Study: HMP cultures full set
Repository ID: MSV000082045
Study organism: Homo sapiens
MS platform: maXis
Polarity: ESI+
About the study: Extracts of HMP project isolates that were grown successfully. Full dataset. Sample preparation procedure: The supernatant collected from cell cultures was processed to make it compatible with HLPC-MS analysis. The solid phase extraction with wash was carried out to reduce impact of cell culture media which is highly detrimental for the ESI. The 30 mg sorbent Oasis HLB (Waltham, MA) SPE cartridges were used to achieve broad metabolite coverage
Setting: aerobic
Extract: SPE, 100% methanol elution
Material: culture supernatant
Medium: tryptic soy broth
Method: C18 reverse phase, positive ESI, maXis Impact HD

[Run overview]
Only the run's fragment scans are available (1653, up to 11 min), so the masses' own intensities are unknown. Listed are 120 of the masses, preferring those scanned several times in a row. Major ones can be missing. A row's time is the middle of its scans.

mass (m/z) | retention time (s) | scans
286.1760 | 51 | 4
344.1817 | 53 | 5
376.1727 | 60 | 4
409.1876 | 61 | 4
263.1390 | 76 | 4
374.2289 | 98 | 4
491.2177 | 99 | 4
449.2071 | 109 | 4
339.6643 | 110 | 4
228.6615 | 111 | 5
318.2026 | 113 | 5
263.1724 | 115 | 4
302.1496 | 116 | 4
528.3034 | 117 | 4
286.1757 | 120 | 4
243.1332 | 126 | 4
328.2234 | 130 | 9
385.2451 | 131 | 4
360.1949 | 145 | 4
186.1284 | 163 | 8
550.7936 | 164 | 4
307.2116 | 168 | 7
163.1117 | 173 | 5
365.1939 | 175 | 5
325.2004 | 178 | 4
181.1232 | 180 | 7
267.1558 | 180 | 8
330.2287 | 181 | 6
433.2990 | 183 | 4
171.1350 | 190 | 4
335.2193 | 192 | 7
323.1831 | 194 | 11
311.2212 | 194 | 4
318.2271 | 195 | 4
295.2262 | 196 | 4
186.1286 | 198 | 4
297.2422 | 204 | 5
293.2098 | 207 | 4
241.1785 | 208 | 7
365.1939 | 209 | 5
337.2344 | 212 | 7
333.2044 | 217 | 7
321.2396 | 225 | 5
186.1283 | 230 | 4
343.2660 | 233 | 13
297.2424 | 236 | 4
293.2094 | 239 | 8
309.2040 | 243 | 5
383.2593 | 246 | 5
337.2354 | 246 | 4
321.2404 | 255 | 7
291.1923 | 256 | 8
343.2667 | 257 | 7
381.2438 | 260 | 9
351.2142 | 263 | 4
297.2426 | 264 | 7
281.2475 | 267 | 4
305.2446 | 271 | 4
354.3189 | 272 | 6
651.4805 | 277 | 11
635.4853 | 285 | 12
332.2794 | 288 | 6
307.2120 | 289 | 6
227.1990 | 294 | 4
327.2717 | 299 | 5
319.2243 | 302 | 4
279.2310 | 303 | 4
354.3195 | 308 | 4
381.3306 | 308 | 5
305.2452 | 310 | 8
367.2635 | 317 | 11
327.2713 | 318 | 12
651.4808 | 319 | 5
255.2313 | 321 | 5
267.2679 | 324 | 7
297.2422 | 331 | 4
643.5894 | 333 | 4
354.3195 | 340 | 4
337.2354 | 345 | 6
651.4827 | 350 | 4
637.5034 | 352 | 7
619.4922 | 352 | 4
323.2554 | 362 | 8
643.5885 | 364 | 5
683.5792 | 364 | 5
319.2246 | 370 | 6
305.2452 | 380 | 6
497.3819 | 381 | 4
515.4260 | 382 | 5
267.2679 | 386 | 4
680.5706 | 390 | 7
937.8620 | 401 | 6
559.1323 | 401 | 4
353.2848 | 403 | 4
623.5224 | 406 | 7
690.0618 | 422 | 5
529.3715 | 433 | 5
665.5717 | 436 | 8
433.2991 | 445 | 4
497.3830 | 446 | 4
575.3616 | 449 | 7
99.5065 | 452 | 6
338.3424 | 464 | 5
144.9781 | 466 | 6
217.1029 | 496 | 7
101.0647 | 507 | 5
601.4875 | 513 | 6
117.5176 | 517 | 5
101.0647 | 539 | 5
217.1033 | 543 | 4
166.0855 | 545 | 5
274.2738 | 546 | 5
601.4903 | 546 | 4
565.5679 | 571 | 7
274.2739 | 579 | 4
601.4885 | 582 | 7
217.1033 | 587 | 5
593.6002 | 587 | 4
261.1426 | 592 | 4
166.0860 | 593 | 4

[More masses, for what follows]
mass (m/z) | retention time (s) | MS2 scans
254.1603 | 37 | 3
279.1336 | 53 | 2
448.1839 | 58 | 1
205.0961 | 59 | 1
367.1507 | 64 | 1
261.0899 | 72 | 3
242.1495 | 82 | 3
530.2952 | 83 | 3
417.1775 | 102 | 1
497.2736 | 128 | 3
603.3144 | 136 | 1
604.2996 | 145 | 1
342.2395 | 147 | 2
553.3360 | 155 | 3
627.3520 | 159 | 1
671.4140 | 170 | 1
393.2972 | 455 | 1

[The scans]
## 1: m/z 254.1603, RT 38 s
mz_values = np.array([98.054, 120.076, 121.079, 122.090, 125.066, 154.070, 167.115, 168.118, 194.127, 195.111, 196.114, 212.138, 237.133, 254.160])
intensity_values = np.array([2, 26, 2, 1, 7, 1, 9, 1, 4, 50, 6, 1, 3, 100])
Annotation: [M+H]+ of C11H19N5O2; a weak lead is Verpacamide A, NC(N)=NCCCC1NC(=O)C2CCCN2C1=O or something close to it. Estimated probability 0.56. Class: Carboxylic acids and derivatives.
Assigned peaks:
  120.076: C3H10N3O2+
  167.115: C7H13N5+•
  194.127: C10H16N3O+ (loss of CH4N2O)
  237.133: C11H17N4O2+ (loss of NH3)
  254.160: C11H20N5O2+ precursor

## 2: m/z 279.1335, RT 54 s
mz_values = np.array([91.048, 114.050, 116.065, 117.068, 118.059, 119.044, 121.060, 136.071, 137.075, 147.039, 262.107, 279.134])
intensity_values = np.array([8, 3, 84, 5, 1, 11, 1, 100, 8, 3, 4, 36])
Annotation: tyrosyl-proline, C14H18N2O4, [M+H]+, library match (level 2). SMILES C(N)(Cc1ccc(O)cc1)C(=O)N1CCCC1C(=O)O A positional isomer or stereoisomer could give the same spectrum.
Assigned peaks:
  119.044: C3H7N2O3+
  121.060: C3H9N2O3+
  147.039: C4H7N2O4+
  262.107: C14H16NO4+ (loss of NH3)
  279.134: C14H19N2O4+ precursor

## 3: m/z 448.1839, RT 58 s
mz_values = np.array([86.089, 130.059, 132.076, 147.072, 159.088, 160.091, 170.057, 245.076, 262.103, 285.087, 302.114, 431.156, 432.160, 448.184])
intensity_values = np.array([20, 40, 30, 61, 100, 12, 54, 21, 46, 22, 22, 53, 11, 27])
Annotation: [M+H]+ of C20H25N5O7; a weak lead is NC(=O)CCC(NC(=O)C(CC(=O)O)NC(=O)C(N)Cc1c[nH]c2ccccc12)C(=O)O or something close to it. Estimated probability 0.69. Class: Polypeptides.
Assigned peaks:
  132.076: C4H10N3O2+
  245.076: C9H13N2O6+
  262.103: C9H16N3O6+
  285.087: C15H13N2O4+
  302.114: C15H16N3O4+
  431.156: C20H23N4O7+ (loss of NH3)
  448.184: C20H26N5O7+ precursor

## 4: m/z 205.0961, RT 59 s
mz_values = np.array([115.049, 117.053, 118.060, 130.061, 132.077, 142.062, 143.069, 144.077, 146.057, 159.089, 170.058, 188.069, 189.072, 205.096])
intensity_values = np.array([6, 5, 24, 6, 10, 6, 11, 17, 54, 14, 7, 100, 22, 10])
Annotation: Level 2: Tryptophan | C11H12N2O2 | [M+H]+ | OC(=O)C(N)Cc1c[nH]c2ccccc12. (Indoles and derivatives).
Assigned peaks:
  115.049: C4H7N2O2+ (loss of C7H6)
  188.069: C11H10NO2+ (loss of NH3)
  205.096: C11H13N2O2+ precursor

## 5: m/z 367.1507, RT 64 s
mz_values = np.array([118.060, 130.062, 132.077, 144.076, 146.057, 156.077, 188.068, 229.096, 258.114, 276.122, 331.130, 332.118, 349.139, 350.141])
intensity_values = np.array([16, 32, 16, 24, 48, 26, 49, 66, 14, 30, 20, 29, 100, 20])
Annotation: [M+H]+ of C17H22N2O7; probably 1-beta-D-Glucopyranosyl-L-tryptophan, NC(Cc1cn(C2OC(CO)C(O)C(O)C2O)c2ccccc12)C(=O)O or a near isomer. Estimated probability 0.75.
Structure candidates for C17H22N2O7 [M+H]+, most likely first:
  1-beta-D-Glucopyranosyl-L-tryptophan, NC(Cc1cn(C2OC(CO)C(O)C(O)C2O)c2ccccc12)C(=O)O: 0.19
  Tryptophan 2-C-mannoside, NC(Cc1c(C2OC(CO)C(O)C(O)C2O)[nH]c2ccccc12)C(=O)O: 0.11
  none of these: 0.70
Assigned peaks:
  229.096: C13H13N2O2+
  276.122: C15H18NO4+ (loss of C2H5NO3)
  331.130: C17H19N2O5+ (loss of 2 H2O)
  349.139: C17H21N2O6+ (loss of H2O)

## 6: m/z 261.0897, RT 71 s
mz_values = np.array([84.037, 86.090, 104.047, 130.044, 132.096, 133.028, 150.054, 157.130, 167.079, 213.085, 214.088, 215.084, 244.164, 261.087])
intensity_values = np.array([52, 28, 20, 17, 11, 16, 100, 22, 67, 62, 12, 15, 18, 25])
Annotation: [M+H]+ of C10H16N2O4S; a weak lead is PyroGlu-Met, CSCCC(NC(=O)C1CCC(=O)N1)C(=O)O or something close to it. Estimated probability 0.68.
Structure candidates for C10H16N2O4S [M+H]+, most likely first:
  PyroGlu-Met, CSCCC(NC(=O)C1CCC(=O)N1)C(=O)O: 0.18
  none of these: 0.82
Assigned peaks:
  133.028: C8H5O2+
  150.054: C8H8NO2+
  213.085: C9H13N2O4+ (loss of CH4S)
  215.084: C9H15N2O2S+ (loss of CH2O2)
  261.087: C10H17N2O4S+ precursor

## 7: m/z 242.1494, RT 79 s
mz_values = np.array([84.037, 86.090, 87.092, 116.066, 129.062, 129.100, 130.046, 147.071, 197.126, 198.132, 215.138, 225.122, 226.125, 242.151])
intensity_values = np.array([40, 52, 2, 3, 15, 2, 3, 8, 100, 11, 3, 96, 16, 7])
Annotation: [M+H]+ of C11H19N3O3; a weak lead is CC(C)CC1NC(=O)C(CCC(N)=O)NC1=O or something close to it. Estimated probability 0.61. Class: Carboxylic acids and derivatives. This scan alone may not settle the call.
Assigned peaks:
  197.126: C10H17N2O2+ (loss of CH3NO)
  225.122: C11H17N2O3+ (loss of NH3)
  242.151: C11H20N3O3+ precursor

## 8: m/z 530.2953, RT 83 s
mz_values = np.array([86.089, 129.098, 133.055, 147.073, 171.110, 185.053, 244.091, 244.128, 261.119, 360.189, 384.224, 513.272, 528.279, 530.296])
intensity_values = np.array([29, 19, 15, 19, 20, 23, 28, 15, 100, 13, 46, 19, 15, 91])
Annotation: [M+H]+ of C22H39N7O8; a weak lead is CCC(C)C(N)C(=O)NCC(=O)NC(C(=O)NC(CC(N)=O)C(=O)NC(CCC(N)=O)C(=O)O)C(C)C or something close to it. Estimated probability 0.51. Class: Polypeptides.
Structure candidates for C22H39N7O8 [M+H]+, most likely first:
  CCC(C)C(N)C(=O)NCC(=O)NC(C(=O)NC(CC(N)=O)C(=O)NC(CCC(N)=O)C(=O)O)C(C)C: 0.17
  CC(C)CC(N)C(=O)NCC(=O)NC(C(=O)NC(CC(N)=O)C(=O)NC(CCC(N)=O)C(=O)O)C(C)C (in silico): 0.03
  none of these: 0.80
Assigned peaks:
  244.091: C9H14N3O5+
  244.128: C10H18N3O4+
  261.119: C9H17N4O5+
  384.224: C17H30N5O5+
  530.296: C22H40N7O8+ precursor

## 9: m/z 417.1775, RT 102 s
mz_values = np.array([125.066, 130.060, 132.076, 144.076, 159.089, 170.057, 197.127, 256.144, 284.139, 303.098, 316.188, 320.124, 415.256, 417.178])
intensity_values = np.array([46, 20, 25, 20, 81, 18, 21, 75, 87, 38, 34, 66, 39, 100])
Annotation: [M+H]+ of C20H24N4O6; probably O=C(O)CC(NC(=O)C(Cc1c[nH]c2ccccc12)NC(=O)C1CCCN1)C(=O)O or a near isomer. Estimated probability 0.78.
Assigned peaks:
  130.060: C4H8N3O2+
  132.076: C4H10N3O2+
  144.076: C5H10N3O2+
  197.127: C10H17N2O2+
  256.144: C15H18N3O+
  284.139: C16H18N3O2+
  303.098: C15H15N2O5+
  316.188: C17H24N4O2+•
  320.124: C15H18N3O5+ (loss of C5H7NO)
  417.178: C20H25N4O6+ precursor

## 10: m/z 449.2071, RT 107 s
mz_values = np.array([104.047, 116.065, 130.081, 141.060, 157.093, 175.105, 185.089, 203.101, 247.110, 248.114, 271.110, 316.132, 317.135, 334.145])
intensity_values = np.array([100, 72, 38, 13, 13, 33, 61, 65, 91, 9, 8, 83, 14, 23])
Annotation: [M+H]+ of C18H32N4O7S; a weak lead is CSCCC(NC(=O)C(NC(=O)C(N)C(C)O)C(C)O)C(=O)N1CCCC1C(=O)O or something close to it. Estimated probability 0.58. Class: Carboxylic acids and derivatives.
Assigned peaks:
  203.101: C8H15N2O4+
  247.110: C10H19N2O3S+
  271.110: C12H19N2O3S+
  316.132: C13H22N3O4S+

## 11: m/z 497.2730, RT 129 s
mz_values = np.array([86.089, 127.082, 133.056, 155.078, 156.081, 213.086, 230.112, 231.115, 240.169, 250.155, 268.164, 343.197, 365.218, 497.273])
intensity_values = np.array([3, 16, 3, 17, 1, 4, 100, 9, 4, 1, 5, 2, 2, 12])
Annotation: [M+H]+ of C22H36N6O7; a weak lead is CCC(C)C(NC(=O)C1CCCN1C(=O)CN)C(=O)N1CCCC1C(=O)NC(CC(N)=O)C(=O)O or something close to it. Estimated probability 0.52. Class: Polypeptides.
Assigned peaks:
  230.112: C9H16N3O4+
  268.164: C13H22N3O3+
  497.273: C22H37N6O7+ precursor

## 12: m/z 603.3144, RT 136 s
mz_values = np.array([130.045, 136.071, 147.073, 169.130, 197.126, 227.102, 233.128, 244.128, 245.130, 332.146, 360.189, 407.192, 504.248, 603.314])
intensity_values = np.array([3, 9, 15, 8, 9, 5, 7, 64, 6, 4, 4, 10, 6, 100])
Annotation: [M+H]+ of C29H42N6O8; probably CC(C)C(N)C(=O)N1CCCC1C(=O)NC(Cc1ccc(O)cc1)C(=O)N1CCCC1C(=O)NC(CCC(N)=O)C(=O)O or a near isomer. Estimated probability 0.76. Class: Polypeptides.
Assigned peaks:
  136.071: C3H10N3O3+
  233.128: C13H17N2O2+
  244.128: C10H18N3O4+

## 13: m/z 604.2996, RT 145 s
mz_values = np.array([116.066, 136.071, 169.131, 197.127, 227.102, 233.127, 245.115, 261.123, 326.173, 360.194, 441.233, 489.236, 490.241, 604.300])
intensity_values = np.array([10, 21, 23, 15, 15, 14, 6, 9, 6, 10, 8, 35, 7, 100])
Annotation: [M+H]+ of C29H41N5O9; probably beta-casochemotide-1, CC(C)C(NC(=O)C1CCCN1C(=O)C(N)Cc1ccc(O)cc1)C(=O)NC(CCC(=O)O)C(=O)N1CCCC1C(=O)O or a near isomer. Estimated probability 0.71. Class: Polypeptides.
Assigned peaks:
  136.071: C3H10N3O3+
  197.127: C10H17N2O2+
  227.102: C10H15N2O4+
  233.127: C13H17N2O2+
  261.123: C14H17N2O3+
  326.173: C20H24NO3+
  441.233: C20H33N4O7+
  604.300: C29H42N5O9+ precursor

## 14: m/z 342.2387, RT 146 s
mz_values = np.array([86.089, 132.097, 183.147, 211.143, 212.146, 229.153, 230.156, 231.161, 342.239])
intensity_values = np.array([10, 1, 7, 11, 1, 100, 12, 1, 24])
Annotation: [M+H]+ of C17H31N3O4: diprotin A, CCC(C)C(N)C(=O)N1CCCC1C(=O)NC(C(=O)O)C(C)CC, or an isomer much like it. Estimated probability 0.95.
Structure candidates for C17H31N3O4 [M+H]+, most likely first:
  diprotin A, CCC(C)C(N)C(=O)N1CCCC1C(=O)NC(C(=O)O)C(C)CC: 0.40
  Ile-Pro-Leu, CCC(C)C(N)C(=O)N1CCCC1C(=O)NC(CC(C)C)C(=O)O: 0.06
  Leu-Pro-Ile, CCC(C)C(NC(=O)C1CCCN1C(=O)C(N)CC(C)C)C(=O)O: 0.05
  none of these: 0.49
Assigned peaks:
  211.143: C11H19N2O2+
  229.153: C11H21N2O3+
  342.239: C17H32N3O4+ precursor

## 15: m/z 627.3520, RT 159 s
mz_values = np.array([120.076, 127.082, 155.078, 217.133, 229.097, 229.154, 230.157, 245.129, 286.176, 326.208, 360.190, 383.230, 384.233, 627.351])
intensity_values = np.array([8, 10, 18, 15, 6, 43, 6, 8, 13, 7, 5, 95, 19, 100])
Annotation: [M+H]+ of C32H46N6O7; a weak lead is Isoleucine, L-prolyl-phenylalanyl-prolylglycyl-prolyl-, CCC(C)C(NC(=O)C1CCCN1C(=O)CNC(=O)C1CCCN1C(=O)C(Cc1ccccc1)NC(=O)C1CCCN1)C(=O)O or something close to it. Estimated probability 0.69. Class: Polypeptides.
Assigned peaks:
  120.076: C3H10N3O2+
  217.133: C13H17N2O+
  229.097: C13H13N2O2+
  229.154: C11H21N2O3+
  245.129: C14H17N2O2+
  286.176: C13H24N3O4+
  326.208: C16H28N3O4+
  360.190: C19H26N3O4+
  627.351: C32H47N6O7+ precursor

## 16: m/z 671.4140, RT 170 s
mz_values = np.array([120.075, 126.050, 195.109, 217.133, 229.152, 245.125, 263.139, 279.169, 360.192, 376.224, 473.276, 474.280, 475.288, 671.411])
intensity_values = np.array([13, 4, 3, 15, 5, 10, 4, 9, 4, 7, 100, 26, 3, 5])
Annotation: [M+H]+ of C35H54N6O7; a weak lead is CC(C)CC(NC(=O)C(Cc1ccccc1)NC(=O)C1CCCN1C(=O)C1CCCN1C(=O)C(NC(=O)C(N)C(C)C)C(C)C)C(=O)O or something close to it. Estimated probability 0.58.
Assigned peaks:
  217.133: C13H17N2O+
  279.169: C15H23N2O3+
  473.276: C25H37N4O5+
  671.411: C35H55N6O7+ precursor

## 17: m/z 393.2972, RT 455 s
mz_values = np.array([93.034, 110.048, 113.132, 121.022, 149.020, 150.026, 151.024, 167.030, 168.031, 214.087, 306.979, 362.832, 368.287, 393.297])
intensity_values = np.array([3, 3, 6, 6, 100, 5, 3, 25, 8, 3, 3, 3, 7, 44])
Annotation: [M+Na]+ of C22H42O4; a weak lead is Di(2-ethylhexyl) adipate, CCCCC(CC)COC(=O)CCCCC(=O)OCC(CC)CCCC or something close to it. This scan alone may not settle the call. Estimated probability 0.54.
Structure candidates for C22H42O4 [M+Na]+, most likely first:
  Di(2-ethylhexyl) adipate, CCCCC(CC)COC(=O)CCCCC(=O)OCC(CC)CCCC: 0.27
  none of these: 0.73
Assigned peaks:
  113.132: C8H17+
  167.030: C6H8NaO4+
  393.297: C22H42NaO4+ precursor

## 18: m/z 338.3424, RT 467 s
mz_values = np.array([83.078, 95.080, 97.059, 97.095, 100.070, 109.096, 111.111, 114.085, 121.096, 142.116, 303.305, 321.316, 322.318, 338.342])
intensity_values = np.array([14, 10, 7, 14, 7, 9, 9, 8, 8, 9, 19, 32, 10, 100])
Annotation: Likely the lipid FA 22:1 amide (C22H43NO, [M+H]+).

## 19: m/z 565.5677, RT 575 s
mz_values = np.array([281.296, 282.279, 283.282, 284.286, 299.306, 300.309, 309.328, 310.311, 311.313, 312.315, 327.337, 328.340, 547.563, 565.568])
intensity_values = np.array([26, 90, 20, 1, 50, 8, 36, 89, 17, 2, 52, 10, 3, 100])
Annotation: [M+H]+ of C36H72N2O2; probably N-[2-(hexadecanoylamino)ethyl]octadecanamide, CCCCCCCCCCCCCCCCCC(=O)NCCNC(=O)CCCCCCCCCCCCCCC or a near isomer. Estimated probability 0.73. Class: Fatty Acyls.
Assigned peaks:
  281.296: C18H37N2+
  282.279: C18H36NO+
  299.306: C18H39N2O+
  310.311: C20H40NO+
  327.337: C20H43N2O+
  565.568: C36H73N2O2+ precursor

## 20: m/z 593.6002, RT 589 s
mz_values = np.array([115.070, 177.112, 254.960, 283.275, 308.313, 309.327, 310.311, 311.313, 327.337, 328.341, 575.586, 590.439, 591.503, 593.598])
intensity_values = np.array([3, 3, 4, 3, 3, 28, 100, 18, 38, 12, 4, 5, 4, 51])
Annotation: [M+H]+ of C38H76N2O2; a weak lead is CCCCCCCCCCCCCCCCCC(=O)NCCNC(=O)CCCCCCCCCCCCCCCCC or something close to it. Estimated probability 0.61. Class: Fatty Acyls. This scan alone may not settle the call.
Assigned peaks:
  309.327: C20H41N2+
  310.311: C20H40NO+
  327.337: C20H43N2O+
  593.598: C38H77N2O2+ precursor

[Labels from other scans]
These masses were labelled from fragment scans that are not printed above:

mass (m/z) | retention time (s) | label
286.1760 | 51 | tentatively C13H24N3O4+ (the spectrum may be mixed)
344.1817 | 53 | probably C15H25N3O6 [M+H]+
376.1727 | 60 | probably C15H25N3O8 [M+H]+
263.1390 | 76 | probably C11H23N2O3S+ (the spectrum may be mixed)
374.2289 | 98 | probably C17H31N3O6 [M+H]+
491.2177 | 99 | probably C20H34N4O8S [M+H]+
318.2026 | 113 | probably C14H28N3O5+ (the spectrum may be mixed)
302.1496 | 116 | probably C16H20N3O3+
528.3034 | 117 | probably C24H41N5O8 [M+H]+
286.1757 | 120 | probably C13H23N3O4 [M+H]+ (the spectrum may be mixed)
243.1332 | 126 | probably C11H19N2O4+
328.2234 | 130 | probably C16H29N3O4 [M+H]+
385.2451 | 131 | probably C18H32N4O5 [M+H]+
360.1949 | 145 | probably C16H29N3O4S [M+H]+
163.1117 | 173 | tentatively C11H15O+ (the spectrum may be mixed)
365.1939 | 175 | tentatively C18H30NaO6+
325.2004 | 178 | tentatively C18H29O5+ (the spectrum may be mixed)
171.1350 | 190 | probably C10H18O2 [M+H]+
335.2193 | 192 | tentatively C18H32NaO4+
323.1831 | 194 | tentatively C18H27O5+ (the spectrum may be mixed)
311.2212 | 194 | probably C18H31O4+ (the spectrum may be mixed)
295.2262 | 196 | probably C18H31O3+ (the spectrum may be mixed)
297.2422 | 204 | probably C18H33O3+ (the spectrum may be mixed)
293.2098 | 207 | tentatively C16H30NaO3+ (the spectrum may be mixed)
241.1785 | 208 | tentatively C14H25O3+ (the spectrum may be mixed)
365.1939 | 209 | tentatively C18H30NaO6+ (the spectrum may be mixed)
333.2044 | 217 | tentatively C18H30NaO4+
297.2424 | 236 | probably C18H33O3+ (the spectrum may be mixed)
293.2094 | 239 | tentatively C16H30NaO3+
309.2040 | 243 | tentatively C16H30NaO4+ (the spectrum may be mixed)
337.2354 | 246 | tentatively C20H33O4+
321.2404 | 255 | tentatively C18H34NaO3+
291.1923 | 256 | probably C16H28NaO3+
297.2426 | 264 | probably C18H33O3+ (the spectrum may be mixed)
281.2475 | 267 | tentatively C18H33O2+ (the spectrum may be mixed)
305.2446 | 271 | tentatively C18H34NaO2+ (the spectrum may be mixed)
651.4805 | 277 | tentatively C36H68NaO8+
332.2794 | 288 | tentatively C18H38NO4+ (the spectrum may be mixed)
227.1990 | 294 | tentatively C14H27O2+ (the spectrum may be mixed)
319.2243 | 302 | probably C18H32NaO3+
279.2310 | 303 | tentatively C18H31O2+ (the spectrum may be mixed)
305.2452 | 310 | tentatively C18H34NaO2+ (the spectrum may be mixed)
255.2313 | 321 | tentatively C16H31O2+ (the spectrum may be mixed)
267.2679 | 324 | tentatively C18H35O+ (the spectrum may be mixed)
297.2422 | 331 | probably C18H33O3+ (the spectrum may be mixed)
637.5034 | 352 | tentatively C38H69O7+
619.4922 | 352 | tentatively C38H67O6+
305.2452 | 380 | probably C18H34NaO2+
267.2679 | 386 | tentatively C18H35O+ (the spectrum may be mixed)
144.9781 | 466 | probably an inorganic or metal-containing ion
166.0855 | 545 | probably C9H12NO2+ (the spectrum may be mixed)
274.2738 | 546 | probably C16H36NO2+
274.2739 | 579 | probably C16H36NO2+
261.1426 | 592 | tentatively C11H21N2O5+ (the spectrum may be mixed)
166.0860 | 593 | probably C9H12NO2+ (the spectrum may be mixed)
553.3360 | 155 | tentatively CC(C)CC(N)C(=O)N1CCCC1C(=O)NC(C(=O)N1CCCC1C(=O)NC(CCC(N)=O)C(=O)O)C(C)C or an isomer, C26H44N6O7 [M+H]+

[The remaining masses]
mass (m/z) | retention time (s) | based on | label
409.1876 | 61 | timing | probably [2M+H]+ of the molecule that gives 205.0961 (putatively Tryptophan)
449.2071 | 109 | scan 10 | tentatively CSCCC(NC(=O)C(NC(=O)C(N)C(C)O)C(C)O)C(=O)N1CCCC1C(=O)O or an isomer, C18H32N4O7S [M+H]+
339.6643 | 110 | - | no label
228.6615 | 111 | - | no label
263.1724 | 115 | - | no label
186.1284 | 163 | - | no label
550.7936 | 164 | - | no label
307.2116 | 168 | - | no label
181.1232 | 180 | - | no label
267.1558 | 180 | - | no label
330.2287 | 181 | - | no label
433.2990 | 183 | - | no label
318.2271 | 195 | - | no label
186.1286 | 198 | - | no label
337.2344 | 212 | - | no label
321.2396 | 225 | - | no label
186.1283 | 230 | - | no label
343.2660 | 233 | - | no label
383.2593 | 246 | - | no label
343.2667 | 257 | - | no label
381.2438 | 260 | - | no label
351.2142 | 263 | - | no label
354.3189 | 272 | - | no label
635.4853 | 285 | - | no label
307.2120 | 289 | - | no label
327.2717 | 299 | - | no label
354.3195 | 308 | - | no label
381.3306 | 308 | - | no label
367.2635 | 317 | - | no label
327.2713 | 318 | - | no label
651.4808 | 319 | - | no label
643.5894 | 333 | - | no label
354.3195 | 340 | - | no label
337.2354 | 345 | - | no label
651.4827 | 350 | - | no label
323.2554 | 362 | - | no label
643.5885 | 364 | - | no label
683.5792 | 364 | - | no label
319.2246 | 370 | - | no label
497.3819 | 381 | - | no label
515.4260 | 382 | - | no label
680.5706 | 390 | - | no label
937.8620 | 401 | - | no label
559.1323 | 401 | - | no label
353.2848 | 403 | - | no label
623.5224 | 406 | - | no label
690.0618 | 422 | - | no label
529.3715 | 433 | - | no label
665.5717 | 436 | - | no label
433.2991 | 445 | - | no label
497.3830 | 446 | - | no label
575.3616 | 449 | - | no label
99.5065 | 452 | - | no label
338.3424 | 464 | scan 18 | likely FA 22:1 amide, C22H43NO [M+H]+, usually a lab contaminant
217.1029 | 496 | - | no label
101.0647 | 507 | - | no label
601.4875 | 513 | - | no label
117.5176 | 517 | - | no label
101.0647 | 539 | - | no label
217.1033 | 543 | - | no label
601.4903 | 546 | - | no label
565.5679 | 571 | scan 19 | likely N-[2-(hexadecanoylamino)ethyl]octadecanamide or an isomer, C36H72N2O2 [M+H]+, usually a lab contaminant
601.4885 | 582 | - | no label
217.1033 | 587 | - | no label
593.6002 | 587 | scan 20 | tentatively CCCCCCCCCCCCCCCCCC(=O)NCCNC(=O)CCCCCCCCCCCCCCCCC or an isomer, C38H76N2O2 [M+H]+, usually a lab contaminant
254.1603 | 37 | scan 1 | tentatively Verpacamide A or an isomer, C11H19N5O2 [M+H]+
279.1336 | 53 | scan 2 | putatively tyrosyl-proline, C14H18N2O4 [M+H]+
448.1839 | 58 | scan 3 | tentatively NC(=O)CCC(NC(=O)C(CC(=O)O)NC(=O)C(N)Cc1c[nH]c2ccccc12)C(=O)O or an isomer, C20H25N5O7 [M+H]+
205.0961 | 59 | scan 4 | putatively Tryptophan, C11H12N2O2 [M+H]+
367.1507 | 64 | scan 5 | likely 1-beta-D-Glucopyranosyl-L-tryptophan or an isomer, C17H22N2O7 [M+H]+
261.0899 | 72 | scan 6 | tentatively PyroGlu-Met or an isomer, C10H16N2O4S [M+H]+
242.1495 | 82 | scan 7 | tentatively CC(C)CC1NC(=O)C(CCC(N)=O)NC1=O or an isomer, C11H19N3O3 [M+H]+
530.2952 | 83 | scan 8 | tentatively CCC(C)C(N)C(=O)NCC(=O)NC(C(=O)NC(CC(N)=O)C(=O)NC(CCC(N)=O)C(=O)O)C(C)C or an isomer, C22H39N7O8 [M+H]+
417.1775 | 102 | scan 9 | likely O=C(O)CC(NC(=O)C(Cc1c[nH]c2ccccc12)NC(=O)C1CCCN1)C(=O)O or an isomer, C20H24N4O6 [M+H]+
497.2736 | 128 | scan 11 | tentatively CCC(C)C(NC(=O)C1CCCN1C(=O)CN)C(=O)N1CCCC1C(=O)NC(CC(N)=O)C(=O)O or an isomer, C22H36N6O7 [M+H]+
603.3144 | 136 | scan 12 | likely CC(C)C(N)C(=O)N1CCCC1C(=O)NC(Cc1ccc(O)cc1)C(=O)N1CCCC1C(=O)NC(CCC(N)=O)C(=O)O or an isomer, C29H42N6O8 [M+H]+
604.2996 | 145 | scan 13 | likely beta-casochemotide-1 or an isomer, C29H41N5O9 [M+H]+
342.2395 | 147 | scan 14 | diprotin A or an isomer, C17H31N3O4 [M+H]+
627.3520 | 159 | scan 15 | tentatively Isoleucine, L-prolyl-phenylalanyl-prolylglycyl-prolyl- or an isomer, C32H46N6O7 [M+H]+
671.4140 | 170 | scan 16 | tentatively CC(C)CC(NC(=O)C(Cc1ccccc1)NC(=O)C1CCCN1C(=O)C1CCCN1C(=O)C(NC(=O)C(N)C(C)C)C(C)C)C(=O)O or an isomer, C35H54N6O7 [M+H]+
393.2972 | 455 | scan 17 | tentatively Di(2-ethylhexyl) adipate or an isomer, C22H42O4 [M+Na]+, usually a lab contaminant

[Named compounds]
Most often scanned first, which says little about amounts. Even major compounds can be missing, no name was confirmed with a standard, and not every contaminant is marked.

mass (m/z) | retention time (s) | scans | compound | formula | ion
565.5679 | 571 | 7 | likely N-[2-(hexadecanoylamino)ethyl]octadecanamide or an isomer, usually a lab contaminant | C36H72N2O2 | [M+H]+
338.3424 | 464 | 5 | likely FA 22:1 amide, usually a lab contaminant | C22H43NO | [M+H]+
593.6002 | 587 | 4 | tentatively CCCCCCCCCCCCCCCCCC(=O)NCCNC(=O)CCCCCCCCCCCCCCCCC or an isomer, usually a lab contaminant | C38H76N2O2 | [M+H]+
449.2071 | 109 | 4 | tentatively CSCCC(NC(=O)C(NC(=O)C(N)C(C)O)C(C)O)C(=O)N1CCCC1C(=O)O or an isomer | C18H32N4O7S | [M+H]+
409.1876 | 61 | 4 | putatively Tryptophan | C11H12N2O2 | probably [2M+H]+
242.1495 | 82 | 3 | tentatively CC(C)CC1NC(=O)C(CCC(N)=O)NC1=O or an isomer | C11H19N3O3 | [M+H]+
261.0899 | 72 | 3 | tentatively PyroGlu-Met or an isomer | C10H16N2O4S | [M+H]+
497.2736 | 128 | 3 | tentatively CCC(C)C(NC(=O)C1CCCN1C(=O)CN)C(=O)N1CCCC1C(=O)NC(CC(N)=O)C(=O)O or an isomer | C22H36N6O7 | [M+H]+
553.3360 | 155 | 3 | tentatively CC(C)CC(N)C(=O)N1CCCC1C(=O)NC(C(=O)N1CCCC1C(=O)NC(CCC(N)=O)C(=O)O)C(C)C or an isomer | C26H44N6O7 | [M+H]+
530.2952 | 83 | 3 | tentatively CCC(C)C(N)C(=O)NCC(=O)NC(C(=O)NC(CC(N)=O)C(=O)NC(CCC(N)=O)C(=O)O)C(C)C or an isomer | C22H39N7O8 | [M+H]+
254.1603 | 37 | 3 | tentatively Verpacamide A or an isomer | C11H19N5O2 | [M+H]+
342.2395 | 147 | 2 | diprotin A or an isomer | C17H31N3O4 | [M+H]+
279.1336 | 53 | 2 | putatively tyrosyl-proline | C14H18N2O4 | [M+H]+
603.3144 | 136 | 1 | likely CC(C)C(N)C(=O)N1CCCC1C(=O)NC(Cc1ccc(O)cc1)C(=O)N1CCCC1C(=O)NC(CCC(N)=O)C(=O)O or an isomer | C29H42N6O8 | [M+H]+
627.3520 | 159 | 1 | tentatively Isoleucine, L-prolyl-phenylalanyl-prolylglycyl-prolyl- or an isomer | C32H46N6O7 | [M+H]+
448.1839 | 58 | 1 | tentatively NC(=O)CCC(NC(=O)C(CC(=O)O)NC(=O)C(N)Cc1c[nH]c2ccccc12)C(=O)O or an isomer | C20H25N5O7 | [M+H]+
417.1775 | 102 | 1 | likely O=C(O)CC(NC(=O)C(Cc1c[nH]c2ccccc12)NC(=O)C1CCCN1)C(=O)O or an isomer | C20H24N4O6 | [M+H]+
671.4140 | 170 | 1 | tentatively CC(C)CC(NC(=O)C(Cc1ccccc1)NC(=O)C1CCCN1C(=O)C1CCCN1C(=O)C(NC(=O)C(N)C(C)C)C(C)C)C(=O)O or an isomer | C35H54N6O7 | [M+H]+
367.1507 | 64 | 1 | likely 1-beta-D-Glucopyranosyl-L-tryptophan or an isomer | C17H22N2O7 | [M+H]+
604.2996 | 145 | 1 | likely beta-casochemotide-1 or an isomer | C29H41N5O9 | [M+H]+
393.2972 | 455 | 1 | tentatively Di(2-ethylhexyl) adipate or an isomer, usually a lab contaminant | C22H42O4 | [M+Na]+